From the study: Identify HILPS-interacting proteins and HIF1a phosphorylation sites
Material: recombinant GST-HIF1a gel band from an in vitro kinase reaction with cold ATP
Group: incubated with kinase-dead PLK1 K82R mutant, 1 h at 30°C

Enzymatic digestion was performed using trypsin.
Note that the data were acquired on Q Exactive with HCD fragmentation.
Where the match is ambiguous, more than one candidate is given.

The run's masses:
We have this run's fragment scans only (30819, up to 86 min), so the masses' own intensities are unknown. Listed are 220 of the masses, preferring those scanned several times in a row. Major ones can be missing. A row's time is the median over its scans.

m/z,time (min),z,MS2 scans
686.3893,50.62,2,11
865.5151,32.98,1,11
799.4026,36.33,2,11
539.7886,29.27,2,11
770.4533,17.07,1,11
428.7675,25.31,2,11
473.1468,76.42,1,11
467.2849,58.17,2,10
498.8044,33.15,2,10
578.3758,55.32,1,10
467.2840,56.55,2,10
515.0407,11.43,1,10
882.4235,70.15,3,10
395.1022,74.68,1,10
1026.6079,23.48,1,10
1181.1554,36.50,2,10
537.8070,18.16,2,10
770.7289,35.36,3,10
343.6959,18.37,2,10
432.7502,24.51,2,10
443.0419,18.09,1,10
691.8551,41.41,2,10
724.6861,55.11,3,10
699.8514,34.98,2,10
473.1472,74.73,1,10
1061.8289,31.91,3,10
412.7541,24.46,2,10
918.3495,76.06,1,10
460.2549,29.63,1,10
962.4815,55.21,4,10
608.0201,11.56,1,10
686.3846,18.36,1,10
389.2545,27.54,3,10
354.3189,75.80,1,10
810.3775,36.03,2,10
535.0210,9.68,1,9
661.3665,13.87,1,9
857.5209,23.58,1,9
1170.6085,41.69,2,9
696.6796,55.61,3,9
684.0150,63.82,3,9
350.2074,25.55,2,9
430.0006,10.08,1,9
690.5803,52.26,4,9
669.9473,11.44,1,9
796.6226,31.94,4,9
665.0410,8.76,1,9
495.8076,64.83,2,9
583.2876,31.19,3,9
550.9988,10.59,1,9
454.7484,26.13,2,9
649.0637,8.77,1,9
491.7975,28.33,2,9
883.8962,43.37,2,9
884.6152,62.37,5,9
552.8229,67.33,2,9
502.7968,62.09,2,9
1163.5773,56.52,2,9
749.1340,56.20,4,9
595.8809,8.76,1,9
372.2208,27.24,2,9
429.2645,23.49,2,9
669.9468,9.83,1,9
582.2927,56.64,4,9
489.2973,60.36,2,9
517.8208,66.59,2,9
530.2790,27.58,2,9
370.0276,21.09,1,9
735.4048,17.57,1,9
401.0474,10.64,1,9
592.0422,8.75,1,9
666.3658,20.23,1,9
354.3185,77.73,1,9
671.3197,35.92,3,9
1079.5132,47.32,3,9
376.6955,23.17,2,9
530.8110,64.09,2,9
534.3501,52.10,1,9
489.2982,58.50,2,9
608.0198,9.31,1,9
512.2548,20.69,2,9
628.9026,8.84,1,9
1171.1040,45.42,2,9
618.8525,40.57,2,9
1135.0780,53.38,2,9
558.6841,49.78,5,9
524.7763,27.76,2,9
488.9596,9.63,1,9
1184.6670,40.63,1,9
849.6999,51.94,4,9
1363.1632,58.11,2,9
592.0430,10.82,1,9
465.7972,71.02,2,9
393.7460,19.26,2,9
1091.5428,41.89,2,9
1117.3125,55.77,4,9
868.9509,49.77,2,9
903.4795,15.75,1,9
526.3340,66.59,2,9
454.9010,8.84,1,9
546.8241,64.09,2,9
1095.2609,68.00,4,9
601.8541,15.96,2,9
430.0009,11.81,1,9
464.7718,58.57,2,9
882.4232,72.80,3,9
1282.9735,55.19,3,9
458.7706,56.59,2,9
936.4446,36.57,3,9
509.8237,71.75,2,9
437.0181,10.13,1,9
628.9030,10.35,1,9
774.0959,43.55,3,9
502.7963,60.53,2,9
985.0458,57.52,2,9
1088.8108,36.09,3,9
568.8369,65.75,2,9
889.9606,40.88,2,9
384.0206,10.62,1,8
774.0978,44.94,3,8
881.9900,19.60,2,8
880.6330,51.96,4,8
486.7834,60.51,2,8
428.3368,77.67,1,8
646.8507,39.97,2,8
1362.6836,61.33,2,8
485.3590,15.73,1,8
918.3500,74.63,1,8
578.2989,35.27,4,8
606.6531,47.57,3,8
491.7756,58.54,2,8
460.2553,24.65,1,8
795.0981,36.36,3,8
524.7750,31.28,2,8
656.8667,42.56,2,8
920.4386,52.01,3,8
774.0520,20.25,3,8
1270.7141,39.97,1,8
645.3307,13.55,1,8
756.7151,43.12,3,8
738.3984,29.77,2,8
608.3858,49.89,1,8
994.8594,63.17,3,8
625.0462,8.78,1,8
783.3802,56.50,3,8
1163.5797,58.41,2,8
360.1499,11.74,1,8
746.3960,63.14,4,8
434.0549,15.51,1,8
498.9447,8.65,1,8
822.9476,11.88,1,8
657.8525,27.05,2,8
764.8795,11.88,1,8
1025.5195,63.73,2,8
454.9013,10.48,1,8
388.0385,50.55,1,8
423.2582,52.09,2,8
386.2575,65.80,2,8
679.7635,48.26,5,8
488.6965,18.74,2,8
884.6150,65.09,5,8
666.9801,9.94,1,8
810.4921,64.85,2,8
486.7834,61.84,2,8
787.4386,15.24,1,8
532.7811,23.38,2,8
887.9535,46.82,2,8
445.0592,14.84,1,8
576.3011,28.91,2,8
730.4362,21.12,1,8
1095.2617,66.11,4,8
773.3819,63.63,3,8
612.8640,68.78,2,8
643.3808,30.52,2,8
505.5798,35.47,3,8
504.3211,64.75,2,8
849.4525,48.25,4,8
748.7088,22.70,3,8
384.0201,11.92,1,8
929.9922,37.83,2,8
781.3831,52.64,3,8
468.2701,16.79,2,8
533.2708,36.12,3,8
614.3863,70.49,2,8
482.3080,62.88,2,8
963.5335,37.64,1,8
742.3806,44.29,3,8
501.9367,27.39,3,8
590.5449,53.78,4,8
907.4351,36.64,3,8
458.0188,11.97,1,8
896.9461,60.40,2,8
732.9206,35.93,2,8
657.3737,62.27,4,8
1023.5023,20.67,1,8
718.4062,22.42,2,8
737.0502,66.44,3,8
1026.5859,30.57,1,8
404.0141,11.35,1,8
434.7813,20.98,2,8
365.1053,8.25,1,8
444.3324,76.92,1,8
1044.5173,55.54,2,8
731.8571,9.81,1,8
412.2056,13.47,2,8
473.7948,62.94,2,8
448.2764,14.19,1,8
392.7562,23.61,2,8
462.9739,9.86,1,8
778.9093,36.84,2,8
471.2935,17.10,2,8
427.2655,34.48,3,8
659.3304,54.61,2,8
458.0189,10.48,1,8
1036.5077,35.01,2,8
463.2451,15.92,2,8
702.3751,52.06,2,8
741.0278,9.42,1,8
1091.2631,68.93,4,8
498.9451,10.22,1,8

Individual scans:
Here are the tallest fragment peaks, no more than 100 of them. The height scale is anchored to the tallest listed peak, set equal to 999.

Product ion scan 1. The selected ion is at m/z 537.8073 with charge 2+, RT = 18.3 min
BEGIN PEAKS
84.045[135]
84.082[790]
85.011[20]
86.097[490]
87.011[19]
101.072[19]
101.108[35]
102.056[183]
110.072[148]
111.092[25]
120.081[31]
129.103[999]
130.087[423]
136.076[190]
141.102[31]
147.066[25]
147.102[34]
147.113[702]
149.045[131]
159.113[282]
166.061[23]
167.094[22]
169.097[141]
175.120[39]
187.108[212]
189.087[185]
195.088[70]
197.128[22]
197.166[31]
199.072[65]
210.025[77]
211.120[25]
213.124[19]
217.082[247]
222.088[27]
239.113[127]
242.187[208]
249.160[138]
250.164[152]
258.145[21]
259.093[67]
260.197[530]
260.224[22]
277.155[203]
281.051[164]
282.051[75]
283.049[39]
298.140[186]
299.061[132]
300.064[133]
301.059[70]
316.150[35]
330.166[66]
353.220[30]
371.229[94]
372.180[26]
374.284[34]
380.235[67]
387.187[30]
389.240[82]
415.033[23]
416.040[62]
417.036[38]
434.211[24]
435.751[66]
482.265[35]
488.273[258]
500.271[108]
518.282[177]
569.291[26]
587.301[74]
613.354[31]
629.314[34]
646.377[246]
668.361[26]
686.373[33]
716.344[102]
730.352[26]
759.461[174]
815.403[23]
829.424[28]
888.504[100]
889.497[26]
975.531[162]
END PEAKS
Putative peptide: VSELKEELK
Certainty: very strong, 99%
Ions assigned: {"imm(E-H2O)": 84.045, "imm(K-NH3)": 84.082, "imm(L/I)": 86.097, "imm(K)": 101.108, "imm(E)": 102.056, "y1-H2O": 129.103, "y1-NH3": 130.087, "y1": 147.113, "a2": 159.113, "b2-H2O": 169.097, "b2": 187.108, "int(SE-CO)": 189.087, "int(SE-H2O)": 199.072, "int(SE)": 217.082, "y2-H2O": 242.187, "int(KE)": 258.145, "int(EE)": 259.093, "y2": 260.197, "b3-H2O": 298.140, "b3": 316.150, "int(SEL)": 330.166, "y3-H2O": 371.229, "int(EEL)": 372.180, "y6²⁺": 380.235, "int(KEE)": 387.187, "y3": 389.240, "y7-H2O²⁺": 435.751, "y8²⁺": 488.273, "y4-H2O": 500.271, "y4": 518.282, "y5": 646.377, "b6-H2O": 668.361, "b6": 686.373, "y6": 759.461, "y7": 888.504, "y8": 975.531}

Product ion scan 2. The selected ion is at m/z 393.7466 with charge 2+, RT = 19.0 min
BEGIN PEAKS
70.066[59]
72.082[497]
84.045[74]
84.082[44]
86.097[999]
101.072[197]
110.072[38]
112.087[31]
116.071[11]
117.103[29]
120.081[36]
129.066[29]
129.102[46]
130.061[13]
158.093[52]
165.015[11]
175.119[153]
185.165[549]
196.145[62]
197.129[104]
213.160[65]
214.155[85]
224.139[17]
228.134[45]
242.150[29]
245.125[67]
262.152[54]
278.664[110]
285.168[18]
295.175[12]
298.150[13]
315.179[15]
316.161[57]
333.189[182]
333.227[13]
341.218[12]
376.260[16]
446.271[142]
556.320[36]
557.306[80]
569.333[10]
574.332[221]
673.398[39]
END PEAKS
Putative peptide: LVQIASR
Certainty: very strong, 99%
Ions assigned: {"imm(V)": 72.082, "imm(Q-NH3)": 84.045, "imm(L/I)": 86.097, "imm(Q)": 101.072, "imm(R-NH3)": 112.087, "y1-NH3": 158.093, "y1": 175.119, "a2": 185.165, "b2": 213.160, "int(QI-CO)": 214.155, "int(VQ)": 228.134, "int(QI)": 242.150, "y2-NH3": 245.125, "y2": 262.152, "y5-H2O²⁺": 278.664, "y3-H2O": 315.179, "y3-NH3": 316.161, "y3": 333.189, "b3": 341.218, "y4": 446.271, "y5-H2O": 556.320, "y5-NH3": 557.306, "y5": 574.332, "y6": 673.398}

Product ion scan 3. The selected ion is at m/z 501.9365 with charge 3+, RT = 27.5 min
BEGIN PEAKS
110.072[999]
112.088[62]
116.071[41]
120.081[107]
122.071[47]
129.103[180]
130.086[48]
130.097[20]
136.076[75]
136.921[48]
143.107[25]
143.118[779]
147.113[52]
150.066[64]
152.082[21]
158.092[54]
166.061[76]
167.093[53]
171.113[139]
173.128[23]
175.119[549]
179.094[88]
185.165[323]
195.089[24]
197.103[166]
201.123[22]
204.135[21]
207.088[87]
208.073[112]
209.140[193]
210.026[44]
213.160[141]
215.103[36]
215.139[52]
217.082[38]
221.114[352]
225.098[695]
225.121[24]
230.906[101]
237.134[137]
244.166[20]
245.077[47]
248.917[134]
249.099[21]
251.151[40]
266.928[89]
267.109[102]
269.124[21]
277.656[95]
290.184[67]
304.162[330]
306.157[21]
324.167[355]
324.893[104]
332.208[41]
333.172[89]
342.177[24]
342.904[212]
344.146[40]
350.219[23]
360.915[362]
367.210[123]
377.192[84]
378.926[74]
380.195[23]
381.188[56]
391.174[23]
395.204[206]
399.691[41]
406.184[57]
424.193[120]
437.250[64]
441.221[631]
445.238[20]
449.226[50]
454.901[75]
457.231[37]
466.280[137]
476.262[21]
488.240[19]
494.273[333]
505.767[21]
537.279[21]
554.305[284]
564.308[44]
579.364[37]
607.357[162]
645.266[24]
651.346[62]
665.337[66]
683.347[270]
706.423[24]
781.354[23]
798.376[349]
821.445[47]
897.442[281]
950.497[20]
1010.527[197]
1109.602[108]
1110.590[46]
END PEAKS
Putative peptide: GISHVIVDEIHER
Certainty: very strong, 99%
Ions assigned: {"imm(H)": 110.072, "imm(R-NH3)": 112.088, "a2": 143.118, "y1-NH3": 158.092, "b2": 171.113, "int(IS-CO)": 173.128, "y1": 175.119, "int(VI-CO)": 185.165, "int(SH-CO)": 197.103, "int(IS)": 201.123, "int(SH-H2O)": 207.088, "int(HV-CO)": 209.140, "int(VI)": 213.160, "int(VD)": 215.103, "int(DE-CO)": 217.082, "y3²⁺": 221.114, "int(SH)": 225.098, "int(HV)": 237.134, "int(DE)": 245.077, "int(HE-H2O)": 249.099, "int(IH)": 251.151, "int(HE)": 267.109, "y4²⁺": 277.656, "y2": 304.162, "int(SHV-H2O)": 306.157, "int(SHV)": 324.167, "y5-H2O²⁺": 333.172, "y5²⁺": 342.177, "int(VDE)": 344.146, "int(HVI)": 350.219, "a4": 367.210, "b4-H2O": 377.192, "int(EIH)": 380.195, "y6-NH3²⁺": 391.174, "b4": 395.204, "y6²⁺": 399.691, "y3-NH3": 424.193, "int(ISHV)": 437.250, "y3": 441.221, "y7²⁺": 449.226, "int(IVDE)": 457.231, "a5": 466.280, "b5-H2O": 476.262, "b5": 494.273, "y8²⁺": 505.767, "y4-NH3": 537.279, "y4": 554.305, "a6": 579.364, "b6": 607.357, "y5": 683.347, "b7": 706.423, "y6-NH3": 781.354, "y6": 798.376, "b8": 821.445, "y7": 897.442, "b9": 950.497, "y8": 1010.527, "y9": 1109.602}

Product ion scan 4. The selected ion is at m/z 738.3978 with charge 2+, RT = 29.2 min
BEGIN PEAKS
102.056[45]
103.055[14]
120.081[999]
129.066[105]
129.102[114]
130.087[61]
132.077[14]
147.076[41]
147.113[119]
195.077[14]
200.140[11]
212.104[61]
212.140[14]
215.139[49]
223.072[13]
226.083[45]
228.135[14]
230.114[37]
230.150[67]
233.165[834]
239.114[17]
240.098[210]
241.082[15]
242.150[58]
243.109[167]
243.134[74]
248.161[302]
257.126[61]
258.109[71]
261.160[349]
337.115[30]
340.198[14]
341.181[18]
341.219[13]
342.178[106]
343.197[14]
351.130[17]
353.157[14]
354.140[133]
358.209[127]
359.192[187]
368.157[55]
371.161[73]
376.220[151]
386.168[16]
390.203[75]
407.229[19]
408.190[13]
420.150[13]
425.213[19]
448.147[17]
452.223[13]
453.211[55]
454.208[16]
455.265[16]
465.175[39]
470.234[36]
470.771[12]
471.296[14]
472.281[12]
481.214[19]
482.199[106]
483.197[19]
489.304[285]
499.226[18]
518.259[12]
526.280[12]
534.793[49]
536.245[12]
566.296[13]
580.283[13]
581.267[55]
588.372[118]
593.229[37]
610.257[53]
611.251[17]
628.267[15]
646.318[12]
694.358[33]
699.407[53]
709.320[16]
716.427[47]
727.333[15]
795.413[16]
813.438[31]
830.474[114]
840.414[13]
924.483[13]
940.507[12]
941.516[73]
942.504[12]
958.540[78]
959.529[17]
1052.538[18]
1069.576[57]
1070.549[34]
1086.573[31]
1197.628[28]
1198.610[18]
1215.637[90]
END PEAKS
Putative peptide: FLEQQNQVLQTK
Certainty: very strong, 99%
Ions assigned: {"imm(E)": 102.056, "imm(F)": 120.081, "y1-H2O": 129.102, "y1-NH3": 130.087, "y1": 147.113, "int(QV-CO)": 200.140, "int(QT-H2O)": 212.104, "int(LE-CO)": 215.139, "int(QV)": 228.135, "int(QT)": 230.114, "y2-H2O": 230.150, "a2": 233.165, "int(EQ-H2O)": 240.098, "int(LQ)": 242.150, "int(QN)": 243.109, "int(LE)": 243.134, "y2": 248.161, "int(QQ)": 257.126, "int(EQ)": 258.109, "b2": 261.160, "int(QVL)": 341.219, "int(NQV)": 342.178, "int(LQT)": 343.197, "y3-H2O": 358.209, "y3-NH3": 359.192, "int(EQQ-H2O)": 368.157, "y3": 376.220, "int(EQQ)": 386.168, "b3": 390.203, "y7-NH3²⁺": 407.229, "int(NQVL)": 455.265, "int(QNQV)": 470.234, "y4-H2O": 471.296, "y4-NH3": 472.281, "y4": 489.304, "int(QQNQ)": 499.226, "b4": 518.259, "y9-H2O²⁺": 534.793, "y5": 588.372, "b5": 646.318, "y6-NH3": 699.407, "y6": 716.427, "y7": 830.474, "y8": 958.540, "y10-H2O": 1197.628, "y10-NH3": 1198.610, "y10": 1215.637}

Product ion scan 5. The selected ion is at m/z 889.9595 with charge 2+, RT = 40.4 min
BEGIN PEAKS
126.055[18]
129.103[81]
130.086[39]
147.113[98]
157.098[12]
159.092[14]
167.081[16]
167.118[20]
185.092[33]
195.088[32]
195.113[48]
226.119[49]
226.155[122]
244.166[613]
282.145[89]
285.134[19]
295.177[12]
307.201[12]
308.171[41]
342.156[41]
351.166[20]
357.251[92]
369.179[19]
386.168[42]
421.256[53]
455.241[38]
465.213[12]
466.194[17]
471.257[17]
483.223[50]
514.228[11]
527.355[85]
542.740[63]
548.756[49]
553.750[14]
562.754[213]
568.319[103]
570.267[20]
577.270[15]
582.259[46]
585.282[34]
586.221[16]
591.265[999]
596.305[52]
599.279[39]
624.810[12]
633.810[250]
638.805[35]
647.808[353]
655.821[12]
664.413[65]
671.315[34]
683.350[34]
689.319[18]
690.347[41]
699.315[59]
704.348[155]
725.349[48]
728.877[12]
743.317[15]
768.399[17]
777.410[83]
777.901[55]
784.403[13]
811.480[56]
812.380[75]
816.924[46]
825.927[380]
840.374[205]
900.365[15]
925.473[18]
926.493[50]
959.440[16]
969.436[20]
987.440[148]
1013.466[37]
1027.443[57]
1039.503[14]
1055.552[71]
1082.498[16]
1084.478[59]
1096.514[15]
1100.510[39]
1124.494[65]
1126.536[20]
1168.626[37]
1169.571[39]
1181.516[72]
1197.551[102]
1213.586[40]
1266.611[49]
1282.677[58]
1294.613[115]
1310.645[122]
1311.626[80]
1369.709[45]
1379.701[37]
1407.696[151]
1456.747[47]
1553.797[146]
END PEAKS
Putative peptide: GAPPSSNIEDFHGLLPK
Certainty: very strong, 99%
Ions assigned: {"y1-H2O": 129.103, "y1-NH3": 130.086, "y1": 147.113, "b3": 226.119, "y2-H2O": 226.155, "y2": 244.166, "int(PPS)": 282.145, "int(HGL)": 308.171, "int(FHG)": 342.156, "y3": 357.251, "int(PPSS)": 369.179, "int(PSSN)": 386.168, "int(HGLL)": 421.256, "y8-NH3²⁺": 455.241, "int(PPSSN)": 483.223, "y5": 527.355, "int(PPSSNI)": 596.305, "y6": 664.413, "y13²⁺": 728.877, "y14-H2O²⁺": 768.399, "y7": 811.480, "y15-H2O²⁺": 816.924, "y15²⁺": 825.927, "y9": 1055.552, "y10": 1168.626, "y11": 1282.677, "y12": 1369.709, "y13": 1456.747, "y14": 1553.797}

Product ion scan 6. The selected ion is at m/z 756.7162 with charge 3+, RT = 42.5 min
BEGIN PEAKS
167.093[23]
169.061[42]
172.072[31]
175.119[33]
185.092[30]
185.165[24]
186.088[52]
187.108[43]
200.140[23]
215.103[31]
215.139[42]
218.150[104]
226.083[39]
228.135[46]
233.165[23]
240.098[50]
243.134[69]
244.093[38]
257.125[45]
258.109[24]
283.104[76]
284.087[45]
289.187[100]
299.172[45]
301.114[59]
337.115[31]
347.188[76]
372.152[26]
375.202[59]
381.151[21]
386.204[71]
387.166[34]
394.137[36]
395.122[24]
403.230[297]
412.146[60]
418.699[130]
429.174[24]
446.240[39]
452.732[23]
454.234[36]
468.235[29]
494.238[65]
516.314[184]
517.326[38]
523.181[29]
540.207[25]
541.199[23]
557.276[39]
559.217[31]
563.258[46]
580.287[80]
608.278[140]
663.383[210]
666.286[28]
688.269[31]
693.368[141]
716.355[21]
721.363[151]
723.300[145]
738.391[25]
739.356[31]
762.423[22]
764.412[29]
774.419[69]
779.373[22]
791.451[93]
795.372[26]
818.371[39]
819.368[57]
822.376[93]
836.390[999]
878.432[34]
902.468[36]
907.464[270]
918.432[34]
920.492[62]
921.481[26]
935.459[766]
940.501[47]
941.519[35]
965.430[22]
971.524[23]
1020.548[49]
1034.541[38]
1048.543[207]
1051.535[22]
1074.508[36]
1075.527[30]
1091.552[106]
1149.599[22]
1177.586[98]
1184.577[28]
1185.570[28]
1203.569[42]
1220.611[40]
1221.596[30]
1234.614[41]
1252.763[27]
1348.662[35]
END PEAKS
Putative peptide: [Carbamidomethyl]-LGEHNIDVLEGNEQFINAAK
Certainty: moderate, 70%
Also possible: something unlisted, very weak, 30%
Ions assigned: {"int(GN)": 172.072, "int(NA)": 186.088, "int(DV-CO)": 187.108, "a2": 200.140, "int(DV)": 215.103, "int(LE-CO)": 215.139, "y2": 218.150, "int(NE-H2O)": 226.083, "b2": 228.135, "int(EQ-H2O)": 240.098, "int(LE)": 243.134, "int(NE)": 244.093, "int(NAA)": 257.125, "int(EQ)": 258.109, "int(EGN-H2O)": 283.104, "y3": 289.187, "int(INA)": 299.172, "int(EGN)": 301.114, "int(NEQ)": 372.152, "int(FIN)": 375.202, "int(EHN)": 381.151, "y4-NH3": 386.204, "y4": 403.230, "b7²⁺": 418.699, "int(GNEQ)": 429.174, "int(FINA)": 446.240, "b8²⁺": 468.235, "b4": 494.238, "y5": 516.314, "b10-H2O²⁺": 580.287, "b5": 608.278, "y6": 663.383, "a6": 693.368, "b6": 721.363, "b13²⁺": 739.356, "y7-NH3": 774.419, "y7": 791.451, "b7-H2O": 818.371, "b7-NH3": 819.368, "b7": 836.390, "y8-H2O": 902.468, "a8": 907.464, "b8-NH3": 918.432, "y8": 920.492, "b8": 935.459, "a9": 1020.548, "y9": 1034.541, "b9": 1048.543, "y10": 1091.552, "b10": 1177.586, "y11-NH3": 1203.569, "b11": 1234.614, "b12": 1348.662}

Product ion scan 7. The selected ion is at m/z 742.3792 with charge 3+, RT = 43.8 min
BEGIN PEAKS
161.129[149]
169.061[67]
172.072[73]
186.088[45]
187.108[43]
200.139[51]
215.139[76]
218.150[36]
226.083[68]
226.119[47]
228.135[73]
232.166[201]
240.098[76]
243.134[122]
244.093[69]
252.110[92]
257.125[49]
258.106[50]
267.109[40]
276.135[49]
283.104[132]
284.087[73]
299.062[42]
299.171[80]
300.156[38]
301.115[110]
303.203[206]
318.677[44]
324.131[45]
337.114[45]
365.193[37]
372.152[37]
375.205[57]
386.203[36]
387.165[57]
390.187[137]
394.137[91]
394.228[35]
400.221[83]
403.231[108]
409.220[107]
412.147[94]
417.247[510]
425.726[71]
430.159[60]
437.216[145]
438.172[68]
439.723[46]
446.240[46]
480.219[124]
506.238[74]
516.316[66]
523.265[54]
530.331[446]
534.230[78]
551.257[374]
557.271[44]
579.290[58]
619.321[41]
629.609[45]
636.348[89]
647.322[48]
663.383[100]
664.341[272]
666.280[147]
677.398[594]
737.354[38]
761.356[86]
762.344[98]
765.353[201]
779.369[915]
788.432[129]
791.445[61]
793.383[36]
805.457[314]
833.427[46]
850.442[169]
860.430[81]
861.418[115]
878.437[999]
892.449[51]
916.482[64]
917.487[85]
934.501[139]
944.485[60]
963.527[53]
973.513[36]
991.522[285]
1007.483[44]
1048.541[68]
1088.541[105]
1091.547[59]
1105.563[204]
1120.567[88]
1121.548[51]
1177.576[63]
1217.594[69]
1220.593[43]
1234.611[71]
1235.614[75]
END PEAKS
Putative peptide: LGEHNIEVLEGNEQFINAAK
Certainty: strong, 90%
Ions assigned: {"y2-H2O": 200.139, "y2": 218.150, "b5²⁺": 276.135, "b3": 300.156, "y4-NH3": 386.203, "y4": 403.231, "a4": 409.220, "b4": 437.216, "y5": 516.316, "a5": 523.265, "b5-NH3": 534.230, "b5": 551.257, "a6": 636.348, "b6-NH3": 647.322, "y6": 663.383, "b6": 664.341, "y7": 791.445, "b7": 793.383, "b8": 892.449, "y10": 1091.547, "y11": 1220.593}

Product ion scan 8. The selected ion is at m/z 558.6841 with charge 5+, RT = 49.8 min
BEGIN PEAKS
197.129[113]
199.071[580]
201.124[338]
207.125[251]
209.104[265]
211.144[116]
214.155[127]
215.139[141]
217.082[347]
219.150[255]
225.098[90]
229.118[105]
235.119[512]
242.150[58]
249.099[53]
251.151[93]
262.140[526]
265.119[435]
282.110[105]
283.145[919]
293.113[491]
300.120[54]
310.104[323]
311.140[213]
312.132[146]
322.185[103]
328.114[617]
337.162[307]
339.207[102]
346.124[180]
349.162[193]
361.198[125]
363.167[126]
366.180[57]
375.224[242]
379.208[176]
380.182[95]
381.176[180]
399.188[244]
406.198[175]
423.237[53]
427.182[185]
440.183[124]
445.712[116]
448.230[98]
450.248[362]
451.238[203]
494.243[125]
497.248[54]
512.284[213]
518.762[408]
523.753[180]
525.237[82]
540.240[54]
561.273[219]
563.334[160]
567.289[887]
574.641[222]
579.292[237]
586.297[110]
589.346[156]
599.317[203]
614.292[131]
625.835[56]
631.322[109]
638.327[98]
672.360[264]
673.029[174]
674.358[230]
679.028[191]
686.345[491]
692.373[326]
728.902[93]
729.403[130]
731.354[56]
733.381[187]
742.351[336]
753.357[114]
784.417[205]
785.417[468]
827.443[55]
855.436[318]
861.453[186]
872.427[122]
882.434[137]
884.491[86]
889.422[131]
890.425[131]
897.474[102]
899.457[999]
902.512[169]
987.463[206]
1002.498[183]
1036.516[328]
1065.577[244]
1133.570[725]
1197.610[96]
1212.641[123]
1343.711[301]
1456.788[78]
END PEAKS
Putative peptide: ESEVFYELAHQLPLPHNVSSHLDK
Certainty: very strong, 99%
Ions assigned: {"b2-H2O": 199.071, "int(EV-CO)": 201.124, "int(PH-CO)": 207.125, "int(AH)": 209.104, "int(LP)": 211.144, "int(QL-CO)": 214.155, "b2": 217.082, "int(SH)": 225.098, "int(EV)": 229.118, "int(PH)": 235.119, "int(QL)": 242.150, "int(HL)": 251.151, "y2": 262.140, "int(YE-CO)": 265.119, "int(FY-CO)": 283.145, "int(YE)": 293.113, "int(FY)": 311.140, "int(SSH)": 312.132, "int(LAH)": 322.185, "b3-H2O": 328.114, "int(AHQ)": 337.162, "b3": 346.124, "int(PHN)": 349.162, "int(HLD)": 366.180, "y3": 375.224, "int(HQL)": 379.208, "int(YEL)": 406.198, "b4-H2O": 427.182, "int(FYE)": 440.183, "int(PHNV)": 448.230, "int(LAHQ)": 450.248, "y4": 512.284, "y9²⁺": 518.762, "y10²⁺": 567.289, "y15³⁺": 574.641, "y5": 599.317, "y12²⁺": 672.360, "y18³⁺": 679.028, "y6": 686.345, "y13²⁺": 728.902, "y13²⁺ M+1": 729.403, "y19³⁺": 733.381, "y14-NH3²⁺": 784.417, "y7": 785.417, "y15²⁺": 861.453, "y8-NH3": 882.434, "y8": 899.457, "y9": 1036.516, "y10": 1133.570, "y12": 1343.711, "y13": 1456.788}

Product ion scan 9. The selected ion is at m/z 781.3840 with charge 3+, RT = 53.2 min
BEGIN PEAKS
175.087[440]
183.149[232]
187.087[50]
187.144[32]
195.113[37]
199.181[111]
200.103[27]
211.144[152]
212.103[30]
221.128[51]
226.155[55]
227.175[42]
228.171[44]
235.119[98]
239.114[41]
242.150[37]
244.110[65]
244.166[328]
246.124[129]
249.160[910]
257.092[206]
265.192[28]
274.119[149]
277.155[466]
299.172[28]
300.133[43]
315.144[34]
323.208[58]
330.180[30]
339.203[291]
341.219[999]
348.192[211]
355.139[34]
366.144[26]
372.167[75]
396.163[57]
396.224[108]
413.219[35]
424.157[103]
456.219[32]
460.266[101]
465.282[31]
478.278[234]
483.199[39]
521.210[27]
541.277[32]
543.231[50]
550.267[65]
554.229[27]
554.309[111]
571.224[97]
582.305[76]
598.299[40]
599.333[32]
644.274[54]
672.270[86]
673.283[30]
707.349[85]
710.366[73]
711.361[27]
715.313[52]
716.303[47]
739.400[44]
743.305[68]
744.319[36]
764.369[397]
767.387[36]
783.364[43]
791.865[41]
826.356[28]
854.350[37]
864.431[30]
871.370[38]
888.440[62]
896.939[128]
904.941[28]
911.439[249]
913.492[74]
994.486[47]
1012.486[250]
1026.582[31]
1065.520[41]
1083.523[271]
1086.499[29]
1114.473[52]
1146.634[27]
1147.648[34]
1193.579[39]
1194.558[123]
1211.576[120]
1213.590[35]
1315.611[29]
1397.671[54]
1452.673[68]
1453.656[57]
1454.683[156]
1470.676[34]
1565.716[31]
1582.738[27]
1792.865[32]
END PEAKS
Putative peptide: [Acetyl]-LYLEDYLEMIEQLPM[Oxidation]DLR
Certainty: weak, 40%
Also possible: something unlisted, weak, 60%
Ions assigned: {"y4": 550.267, "y16²⁺": 1012.486, "b9-H2O": 1194.558, "b11": 1454.683, "b12-NH3": 1565.716, "b12": 1582.738, "b14": 1792.865}

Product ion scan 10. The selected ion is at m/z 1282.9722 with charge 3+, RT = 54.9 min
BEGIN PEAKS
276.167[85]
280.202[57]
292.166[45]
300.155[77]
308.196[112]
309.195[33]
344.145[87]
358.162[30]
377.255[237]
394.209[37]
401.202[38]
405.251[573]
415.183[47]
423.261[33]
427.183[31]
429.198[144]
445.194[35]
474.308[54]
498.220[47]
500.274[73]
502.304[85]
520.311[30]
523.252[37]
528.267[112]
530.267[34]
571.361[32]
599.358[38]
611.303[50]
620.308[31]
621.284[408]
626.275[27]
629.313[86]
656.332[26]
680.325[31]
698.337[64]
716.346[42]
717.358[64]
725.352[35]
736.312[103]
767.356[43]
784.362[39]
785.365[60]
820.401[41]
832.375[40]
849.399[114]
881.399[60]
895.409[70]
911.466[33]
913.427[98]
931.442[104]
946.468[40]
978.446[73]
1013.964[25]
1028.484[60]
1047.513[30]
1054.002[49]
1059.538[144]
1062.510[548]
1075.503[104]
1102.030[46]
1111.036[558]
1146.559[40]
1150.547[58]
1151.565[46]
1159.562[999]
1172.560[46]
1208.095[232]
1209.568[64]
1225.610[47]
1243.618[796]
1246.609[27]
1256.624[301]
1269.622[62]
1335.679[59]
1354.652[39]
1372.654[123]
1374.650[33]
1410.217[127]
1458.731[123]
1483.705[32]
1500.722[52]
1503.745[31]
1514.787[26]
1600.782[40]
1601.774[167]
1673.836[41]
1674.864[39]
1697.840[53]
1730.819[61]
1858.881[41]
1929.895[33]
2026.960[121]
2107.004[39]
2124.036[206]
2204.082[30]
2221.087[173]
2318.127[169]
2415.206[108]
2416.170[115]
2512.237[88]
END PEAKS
Putative peptide: ALDEVTSSQPPPLPPPPPPAQETQEPSPILDSEETR
Certainty: very strong, 99%
Ions assigned: {"y2": 276.167, "int(PPP)": 292.166, "b3": 300.155, "int(PPL)": 308.196, "int(DEV)": 344.145, "int(LDE)": 358.162, "int(PPAQ)": 394.209, "a4": 401.202, "int(PPPL)": 405.251, "b4": 429.198, "int(DEVT)": 445.194, "a5": 500.274, "int(PPPLP)": 502.304, "int(PPAQE)": 523.252, "b5": 528.267, "y9²⁺": 530.267, "int(PPPLPP)": 599.358, "b6-H2O": 611.303, "int(PPPAQE)": 620.308, "y5": 621.284, "b6": 629.313, "b7-H2O": 698.337, "b7": 716.346, "y6": 736.312, "b8-H2O": 785.365, "y7-NH3": 832.375, "y7": 849.399, "b9-H2O": 913.427, "b9": 931.442, "y18²⁺": 1013.964, "b10": 1028.484, "y19-NH3²⁺": 1054.002, "y9": 1059.538, "y19²⁺": 1062.510, "y20-H2O²⁺": 1102.030, "y20²⁺": 1111.036, "y10": 1146.559, "y21-H2O²⁺": 1150.547, "y21²⁺": 1159.562, "y22²⁺": 1208.095, "y11-H2O": 1225.610, "y11": 1243.618, "y23²⁺": 1256.624, "b13": 1335.679, "y12-H2O": 1354.652, "y12": 1372.654, "y26²⁺": 1410.217, "y27²⁺": 1458.731, "y13-NH3": 1483.705, "y13": 1500.722, "y30-H2O²⁺": 1600.782, "y14": 1601.774, "y15": 1730.819, "y16": 1858.881, "y17": 1929.895, "y18": 2026.960, "y19-NH3": 2107.004, "y19": 2124.036, "y20": 2221.087, "y21": 2318.127, "y22": 2415.206, "y23": 2512.237}

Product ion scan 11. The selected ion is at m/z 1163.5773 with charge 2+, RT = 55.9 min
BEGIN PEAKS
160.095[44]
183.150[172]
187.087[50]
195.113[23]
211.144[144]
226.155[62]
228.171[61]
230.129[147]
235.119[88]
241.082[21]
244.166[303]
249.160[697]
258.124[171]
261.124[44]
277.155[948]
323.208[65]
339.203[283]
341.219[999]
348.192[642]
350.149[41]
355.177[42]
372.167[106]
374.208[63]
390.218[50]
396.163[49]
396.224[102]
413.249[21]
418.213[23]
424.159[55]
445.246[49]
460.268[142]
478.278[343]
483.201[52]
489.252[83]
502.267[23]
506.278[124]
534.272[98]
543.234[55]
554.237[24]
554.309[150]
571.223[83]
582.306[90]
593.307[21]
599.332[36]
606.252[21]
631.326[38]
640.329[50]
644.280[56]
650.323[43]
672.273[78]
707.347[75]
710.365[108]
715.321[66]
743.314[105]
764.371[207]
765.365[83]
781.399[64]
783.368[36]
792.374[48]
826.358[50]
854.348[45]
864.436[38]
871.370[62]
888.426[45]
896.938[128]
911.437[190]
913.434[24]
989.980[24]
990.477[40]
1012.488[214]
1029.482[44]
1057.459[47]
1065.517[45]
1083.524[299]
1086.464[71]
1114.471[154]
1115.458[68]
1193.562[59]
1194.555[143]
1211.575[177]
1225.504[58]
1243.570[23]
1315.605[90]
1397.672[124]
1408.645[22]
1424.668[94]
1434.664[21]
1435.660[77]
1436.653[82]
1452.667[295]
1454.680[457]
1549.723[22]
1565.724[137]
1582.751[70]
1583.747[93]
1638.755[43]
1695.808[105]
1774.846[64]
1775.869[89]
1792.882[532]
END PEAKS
Putative peptide: YIAWPLQGWQATFGGGDHPPK
Certainty: very strong, 99%
Ions assigned: {"int(PL-CO)": 183.150, "int(PP)": 195.113, "int(PL)": 211.144, "y2-H2O": 226.155, "int(AW-CO)": 230.129, "int(HP)": 235.119, "y2": 244.166, "a2": 249.160, "int(AW)": 258.124, "b2": 277.155, "y3-H2O": 323.208, "int(PLQ)": 339.203, "y3": 341.219, "b3": 348.192, "int(DHP)": 350.149, "int(AWP)": 355.177, "int(QGW)": 372.167, "int(PLQG)": 396.224, "y4-H2O": 460.268, "y4": 478.278, "a4": 506.278, "b4": 534.272, "int(PLQGW)": 582.306, "y5": 593.307, "b5": 631.326, "y6": 650.323, "y7": 707.347, "int(PLQGWQ)": 710.365, "y8": 764.371, "y15-NH3²⁺": 783.368, "y17-NH3²⁺": 888.426, "y17²⁺": 896.938, "y9": 911.437, "y18²⁺": 989.980, "y18²⁺ M+1": 990.477, "y10": 1012.488, "y11-H2O": 1065.517, "y11": 1083.524, "y12-H2O": 1193.562, "y12-NH3": 1194.555, "y12": 1211.575, "y13": 1397.672, "y14": 1454.680, "y15-NH3": 1565.724, "y15": 1582.751, "y15 M+1": 1583.747, "y16": 1695.808, "y17-H2O": 1774.846, "y17-NH3": 1775.869, "y17": 1792.882}

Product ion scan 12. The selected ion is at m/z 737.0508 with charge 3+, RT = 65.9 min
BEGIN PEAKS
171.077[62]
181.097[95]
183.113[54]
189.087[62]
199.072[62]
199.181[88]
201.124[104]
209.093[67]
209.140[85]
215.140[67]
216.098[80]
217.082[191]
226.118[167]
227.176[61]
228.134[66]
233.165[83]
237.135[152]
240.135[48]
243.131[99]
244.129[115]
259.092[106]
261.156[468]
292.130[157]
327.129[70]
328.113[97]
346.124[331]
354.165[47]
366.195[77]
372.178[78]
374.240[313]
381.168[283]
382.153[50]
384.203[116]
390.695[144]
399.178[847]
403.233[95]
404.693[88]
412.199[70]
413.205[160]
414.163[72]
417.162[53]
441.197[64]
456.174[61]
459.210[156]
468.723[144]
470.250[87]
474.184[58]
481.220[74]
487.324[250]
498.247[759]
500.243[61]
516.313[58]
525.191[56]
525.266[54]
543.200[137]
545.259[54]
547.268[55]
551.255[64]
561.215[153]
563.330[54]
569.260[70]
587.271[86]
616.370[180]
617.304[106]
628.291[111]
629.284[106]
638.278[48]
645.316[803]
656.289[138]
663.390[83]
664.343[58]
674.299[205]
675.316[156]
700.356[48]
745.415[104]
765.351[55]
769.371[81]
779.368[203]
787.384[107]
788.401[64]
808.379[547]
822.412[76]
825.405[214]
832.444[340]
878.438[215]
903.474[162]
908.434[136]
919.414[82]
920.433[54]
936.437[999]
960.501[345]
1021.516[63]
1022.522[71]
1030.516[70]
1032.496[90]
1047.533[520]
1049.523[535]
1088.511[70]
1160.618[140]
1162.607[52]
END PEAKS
Putative peptide: NFHVFYQLLSGASEELLNK
Certainty: very strong, 99%
Ions assigned: {"int(LS-H2O)": 183.113, "int(SE-CO)": 189.087, "int(SE-H2O)": 199.072, "int(LL-CO)": 199.181, "int(LS)": 201.124, "int(HV-CO)": 209.140, "int(SGA)": 216.098, "int(SE)": 217.082, "int(LL)": 227.176, "int(LN)": 228.134, "int(HV)": 237.135, "y2-NH3": 244.129, "int(EE)": 259.092, "y2": 261.156, "int(YQ)": 292.130, "int(SEE-H2O)": 328.113, "int(SEE)": 346.124, "int(EEL-H2O)": 354.165, "int(EEL)": 372.178, "y3": 374.240, "b3-H2O": 381.168, "b3-NH3": 382.153, "int(FHV)": 384.203, "b3": 399.178, "b6²⁺": 404.693, "int(ASEE)": 417.162, "int(SEEL)": 459.210, "b7²⁺": 468.723, "a4": 470.250, "b4-NH3": 481.220, "y4": 487.324, "b4": 498.247, "b8²⁺": 525.266, "int(HVFY)": 547.268, "y5": 616.370, "b5-NH3": 628.291, "b5": 645.316, "y6": 745.415, "b6": 808.379, "y7": 832.444, "y8": 903.474, "b7-NH3": 919.414, "b7": 936.437, "y9": 960.501, "y10-NH3": 1030.516, "b8-NH3": 1032.496, "y10": 1047.533, "b8": 1049.523, "y11": 1160.618, "b9": 1162.607}

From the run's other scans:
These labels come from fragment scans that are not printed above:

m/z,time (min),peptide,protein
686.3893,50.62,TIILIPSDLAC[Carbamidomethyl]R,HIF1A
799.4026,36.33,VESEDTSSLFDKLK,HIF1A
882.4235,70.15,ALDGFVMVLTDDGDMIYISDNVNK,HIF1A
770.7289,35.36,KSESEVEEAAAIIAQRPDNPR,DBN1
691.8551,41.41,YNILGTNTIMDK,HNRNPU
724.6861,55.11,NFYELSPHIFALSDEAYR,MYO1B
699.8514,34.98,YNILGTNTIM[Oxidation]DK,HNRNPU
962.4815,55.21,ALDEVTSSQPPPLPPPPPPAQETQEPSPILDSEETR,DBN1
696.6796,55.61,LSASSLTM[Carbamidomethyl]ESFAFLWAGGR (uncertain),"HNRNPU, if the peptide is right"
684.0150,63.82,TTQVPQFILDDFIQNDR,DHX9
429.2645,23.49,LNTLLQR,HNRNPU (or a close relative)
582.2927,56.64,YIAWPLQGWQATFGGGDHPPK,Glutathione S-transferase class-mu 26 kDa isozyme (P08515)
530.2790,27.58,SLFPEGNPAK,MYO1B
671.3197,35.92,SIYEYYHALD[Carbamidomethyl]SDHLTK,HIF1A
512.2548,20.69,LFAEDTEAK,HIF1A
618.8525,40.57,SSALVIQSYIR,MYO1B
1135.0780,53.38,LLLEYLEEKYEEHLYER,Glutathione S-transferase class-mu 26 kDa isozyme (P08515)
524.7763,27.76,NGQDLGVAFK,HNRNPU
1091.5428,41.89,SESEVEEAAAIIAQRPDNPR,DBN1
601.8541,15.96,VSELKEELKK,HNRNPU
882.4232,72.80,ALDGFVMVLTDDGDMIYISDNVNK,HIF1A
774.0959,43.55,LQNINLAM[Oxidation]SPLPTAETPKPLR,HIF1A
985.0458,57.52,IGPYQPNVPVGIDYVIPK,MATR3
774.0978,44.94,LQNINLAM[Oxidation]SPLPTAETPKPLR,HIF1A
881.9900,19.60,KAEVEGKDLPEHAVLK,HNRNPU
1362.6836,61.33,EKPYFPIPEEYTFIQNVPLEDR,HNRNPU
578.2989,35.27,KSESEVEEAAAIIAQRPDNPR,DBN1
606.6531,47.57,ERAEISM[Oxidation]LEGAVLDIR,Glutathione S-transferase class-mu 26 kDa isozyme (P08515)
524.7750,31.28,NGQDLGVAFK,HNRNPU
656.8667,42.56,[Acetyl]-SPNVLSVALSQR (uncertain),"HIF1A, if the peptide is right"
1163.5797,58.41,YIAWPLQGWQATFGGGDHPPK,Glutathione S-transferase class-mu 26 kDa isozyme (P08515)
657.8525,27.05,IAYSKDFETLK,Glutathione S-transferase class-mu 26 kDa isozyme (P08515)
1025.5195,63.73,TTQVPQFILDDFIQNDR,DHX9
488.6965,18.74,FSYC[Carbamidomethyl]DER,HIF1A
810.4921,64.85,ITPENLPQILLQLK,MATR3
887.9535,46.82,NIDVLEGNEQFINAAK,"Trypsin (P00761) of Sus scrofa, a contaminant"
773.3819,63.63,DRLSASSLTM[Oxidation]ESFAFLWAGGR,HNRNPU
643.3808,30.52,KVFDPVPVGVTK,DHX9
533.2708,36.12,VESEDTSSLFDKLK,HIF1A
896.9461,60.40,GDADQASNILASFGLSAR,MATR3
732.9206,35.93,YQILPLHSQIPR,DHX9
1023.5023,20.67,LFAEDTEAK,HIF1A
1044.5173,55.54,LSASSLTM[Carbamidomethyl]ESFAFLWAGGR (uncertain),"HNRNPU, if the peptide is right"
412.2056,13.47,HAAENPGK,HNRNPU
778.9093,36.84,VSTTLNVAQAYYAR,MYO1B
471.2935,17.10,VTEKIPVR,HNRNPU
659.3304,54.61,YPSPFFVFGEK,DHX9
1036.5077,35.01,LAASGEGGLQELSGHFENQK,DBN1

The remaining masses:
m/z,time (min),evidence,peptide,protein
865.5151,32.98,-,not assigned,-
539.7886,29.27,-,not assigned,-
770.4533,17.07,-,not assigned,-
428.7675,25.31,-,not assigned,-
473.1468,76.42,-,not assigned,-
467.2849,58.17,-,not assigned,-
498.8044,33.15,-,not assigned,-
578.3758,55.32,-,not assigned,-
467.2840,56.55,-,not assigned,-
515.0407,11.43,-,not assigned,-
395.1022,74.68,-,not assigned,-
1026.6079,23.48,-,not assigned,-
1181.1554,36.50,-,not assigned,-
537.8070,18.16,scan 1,VSELKEELK,HNRNPU
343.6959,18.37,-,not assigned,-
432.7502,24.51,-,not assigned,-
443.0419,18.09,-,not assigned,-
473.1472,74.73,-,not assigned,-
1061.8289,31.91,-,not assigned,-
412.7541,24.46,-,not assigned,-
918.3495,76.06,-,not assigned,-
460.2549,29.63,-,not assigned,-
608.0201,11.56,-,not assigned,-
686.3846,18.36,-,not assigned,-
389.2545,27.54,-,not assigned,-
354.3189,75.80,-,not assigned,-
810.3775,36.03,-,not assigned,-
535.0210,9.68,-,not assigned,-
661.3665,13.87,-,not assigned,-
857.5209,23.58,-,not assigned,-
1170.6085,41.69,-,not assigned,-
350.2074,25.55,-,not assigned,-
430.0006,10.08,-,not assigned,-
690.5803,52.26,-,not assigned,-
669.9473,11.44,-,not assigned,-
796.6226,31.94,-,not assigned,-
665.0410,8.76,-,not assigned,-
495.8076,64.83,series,"likely a PEG-type polymer or detergent, one of a series with steps of C2H4O",-
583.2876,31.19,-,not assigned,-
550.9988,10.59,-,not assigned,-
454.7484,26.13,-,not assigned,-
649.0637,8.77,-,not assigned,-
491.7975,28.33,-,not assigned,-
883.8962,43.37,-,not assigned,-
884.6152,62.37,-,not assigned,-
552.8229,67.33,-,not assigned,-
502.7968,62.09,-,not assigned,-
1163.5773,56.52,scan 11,YIAWPLQGWQATFGGGDHPPK,Glutathione S-transferase class-mu 26 kDa isozyme (P08515)
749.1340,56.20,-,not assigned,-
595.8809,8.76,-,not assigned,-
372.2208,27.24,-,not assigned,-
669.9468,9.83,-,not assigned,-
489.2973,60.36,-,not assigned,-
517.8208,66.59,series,"likely a PEG-type polymer or detergent, one of a series with steps of C2H4O",-
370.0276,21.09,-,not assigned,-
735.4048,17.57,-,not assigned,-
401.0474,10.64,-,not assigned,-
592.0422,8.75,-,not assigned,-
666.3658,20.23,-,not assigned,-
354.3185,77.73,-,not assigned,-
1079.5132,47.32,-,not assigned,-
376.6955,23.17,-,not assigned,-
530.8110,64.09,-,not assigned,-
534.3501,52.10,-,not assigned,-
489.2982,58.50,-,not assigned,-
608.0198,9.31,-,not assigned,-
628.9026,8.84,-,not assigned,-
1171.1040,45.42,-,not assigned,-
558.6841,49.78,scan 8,ESEVFYELAHQLPLPHNVSSHLDK,HIF1A
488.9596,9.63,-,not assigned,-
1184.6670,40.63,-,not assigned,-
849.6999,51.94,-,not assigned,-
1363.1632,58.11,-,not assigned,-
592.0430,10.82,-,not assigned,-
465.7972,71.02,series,"likely a PEG-type polymer or detergent, one of a series with steps of C2H4O",-
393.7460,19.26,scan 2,LVQIASR,HNRNPUL2
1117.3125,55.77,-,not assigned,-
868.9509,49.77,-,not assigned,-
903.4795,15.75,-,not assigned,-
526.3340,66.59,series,"likely a PEG-type polymer or detergent, one of a series with steps of C2H4O",-
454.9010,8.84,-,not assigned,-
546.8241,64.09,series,"likely a PEG-type polymer or detergent, one of a series with steps of C2H4O",-
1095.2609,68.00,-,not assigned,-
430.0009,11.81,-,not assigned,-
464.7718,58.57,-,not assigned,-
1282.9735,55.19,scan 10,ALDEVTSSQPPPLPPPPPPAQETQEPSPILDSEETR,DBN1
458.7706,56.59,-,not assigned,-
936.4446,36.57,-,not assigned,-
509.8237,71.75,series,"likely a PEG-type polymer or detergent, one of a series with steps of C2H4O",-
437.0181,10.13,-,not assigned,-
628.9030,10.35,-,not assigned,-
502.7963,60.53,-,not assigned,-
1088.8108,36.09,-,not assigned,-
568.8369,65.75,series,"likely a PEG-type polymer or detergent, one of a series with steps of C2H4O",-
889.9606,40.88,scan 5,GAPPSSNIEDFHGLLPK,MATR3
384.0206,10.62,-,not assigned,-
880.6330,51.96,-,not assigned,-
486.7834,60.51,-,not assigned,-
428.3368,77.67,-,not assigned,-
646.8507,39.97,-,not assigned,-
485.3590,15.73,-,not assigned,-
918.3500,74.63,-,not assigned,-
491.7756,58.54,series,"likely a PEG-type polymer or detergent, one of a series with steps of C2H4O",-
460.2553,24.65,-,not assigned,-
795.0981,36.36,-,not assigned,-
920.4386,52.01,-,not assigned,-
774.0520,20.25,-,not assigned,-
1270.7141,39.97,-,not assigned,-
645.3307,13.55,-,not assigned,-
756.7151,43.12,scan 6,[Carbamidomethyl]-LGEHNIDVLEGNEQFINAAK (uncertain),"Trypsin (P00761) of Sus scrofa, a contaminant, if the peptide is right"
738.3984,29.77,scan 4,FLEQQNQVLQTK,"KRT1 (or a close relative), a contaminant"
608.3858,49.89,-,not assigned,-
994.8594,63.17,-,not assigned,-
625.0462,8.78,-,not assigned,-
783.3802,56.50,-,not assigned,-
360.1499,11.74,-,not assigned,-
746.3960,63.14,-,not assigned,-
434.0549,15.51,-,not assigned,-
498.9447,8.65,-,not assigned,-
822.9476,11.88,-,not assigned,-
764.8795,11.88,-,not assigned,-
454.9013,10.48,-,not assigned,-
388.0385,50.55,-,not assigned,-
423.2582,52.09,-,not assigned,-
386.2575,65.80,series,"likely a PEG-type polymer or detergent, one of a series with steps of C2H4O",-
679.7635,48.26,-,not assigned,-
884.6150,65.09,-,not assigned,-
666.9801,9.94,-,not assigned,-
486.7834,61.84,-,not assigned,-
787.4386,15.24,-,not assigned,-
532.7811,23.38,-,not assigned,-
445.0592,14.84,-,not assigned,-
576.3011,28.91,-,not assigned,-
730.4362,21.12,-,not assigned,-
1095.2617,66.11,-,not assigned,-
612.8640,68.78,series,"likely a PEG-type polymer or detergent, one of a series with steps of C2H4O",-
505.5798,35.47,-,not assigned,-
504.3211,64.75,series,"likely a PEG-type polymer or detergent, one of a series with steps of C2H4O",-
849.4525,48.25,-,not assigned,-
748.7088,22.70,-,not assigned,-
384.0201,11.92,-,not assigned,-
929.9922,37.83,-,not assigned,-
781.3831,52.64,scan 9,[Acetyl]-LYLEDYLEMIEQLPM[Oxidation]DLR (only a guess),"ING3 (or a close relative), if the peptide is right"
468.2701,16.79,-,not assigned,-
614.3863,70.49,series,"likely a PEG-type polymer or detergent, one of a series with steps of C2H4O",-
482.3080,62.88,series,"likely a PEG-type polymer or detergent, one of a series with steps of C2H4O",-
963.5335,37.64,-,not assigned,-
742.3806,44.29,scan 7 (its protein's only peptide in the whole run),LGEHNIEVLEGNEQFINAAK,PRSS1 (or a close relative) (rests on one peptide)
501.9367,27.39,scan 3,GISHVIVDEIHER,DHX9
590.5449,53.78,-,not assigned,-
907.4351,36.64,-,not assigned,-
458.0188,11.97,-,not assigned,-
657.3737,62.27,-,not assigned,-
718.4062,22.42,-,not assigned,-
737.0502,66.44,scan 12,NFHVFYQLLSGASEELLNK,MYO1B
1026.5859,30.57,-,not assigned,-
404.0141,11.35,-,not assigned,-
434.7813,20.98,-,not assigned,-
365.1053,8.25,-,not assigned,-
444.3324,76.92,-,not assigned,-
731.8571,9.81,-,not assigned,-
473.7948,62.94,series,"likely a PEG-type polymer or detergent, one of a series with steps of C2H4O",-
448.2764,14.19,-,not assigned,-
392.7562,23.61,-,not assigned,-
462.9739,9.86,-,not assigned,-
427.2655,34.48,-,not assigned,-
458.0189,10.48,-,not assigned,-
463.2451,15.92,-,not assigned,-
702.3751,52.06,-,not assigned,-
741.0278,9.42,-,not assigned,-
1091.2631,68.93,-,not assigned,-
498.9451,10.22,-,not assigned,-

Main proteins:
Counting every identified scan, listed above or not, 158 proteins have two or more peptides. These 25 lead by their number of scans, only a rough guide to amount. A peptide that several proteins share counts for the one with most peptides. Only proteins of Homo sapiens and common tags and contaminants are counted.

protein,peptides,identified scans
"Hypoxia-inducible factor 1-alpha (HIF1A, Q16665)",70,2543
"Heterogeneous nuclear ribonucleoprotein U (HNRNPU, Q00839)",80,1351
"Glutathione S-transferase class-mu 26 kDa isozyme (P08515, Schistosoma japonicum)",31,1067
"Trypsin (P00761, Sus scrofa), a common contaminant",17,524
"Drebrin (DBN1, Q16643)",47,473
"ATP-dependent RNA helicase A (DHX9, Q08211)",63,387
"Unconventional myosin-Ib (MYO1B, O43795)",61,311
"Spectrin alpha chain, non-erythrocytic 1 (SPTAN1, Q13813)",109,261
"Matrin-3 (MATR3, P43243)",45,247
"Heterogeneous nuclear ribonucleoprotein U-like protein 1 (HNRNPUL1, Q9BUJ2)",45,221
"Heterogeneous nuclear ribonucleoprotein U-like protein 2 (HNRNPUL2, Q1KMD3)",41,175
"Myosin-10 (MYH10, P35580)",73,155
"Myosin-9 (MYH9, P35579)",66,155
"Spectrin beta chain, non-erythrocytic 1 (SPTBN1, Q01082)",66,139
"Splicing factor 3A subunit 1 (SF3A1, Q15459)",29,104
"ATP-dependent RNA helicase DHX30 (DHX30, Q7L2E3)",44,100
"DNA-directed RNA polymerase II subunit RPB2 (POLR2B, P30876)",37,98
"Keratin, type II cytoskeletal 1 (KRT1, P04264), a common contaminant",31,92
"Neurabin-2 (PPP1R9B, Q96SB3)",33,87
"Protein transport protein Sec24C (SEC24C, P53992)",22,81
"Poly [ADP-ribose] polymerase 1 (PARP1, P09874)",32,79
"Unconventional myosin-VI (MYO6, Q9UM54)",36,74
"116 kDa U5 small nuclear ribonucleoprotein component (EFTUD2, Q15029)",30,74
"Caprin-1 (CAPRIN1, Q14444)",17,73
"Splicing factor 3B subunit 1 (SF3B1, O75533)",29,68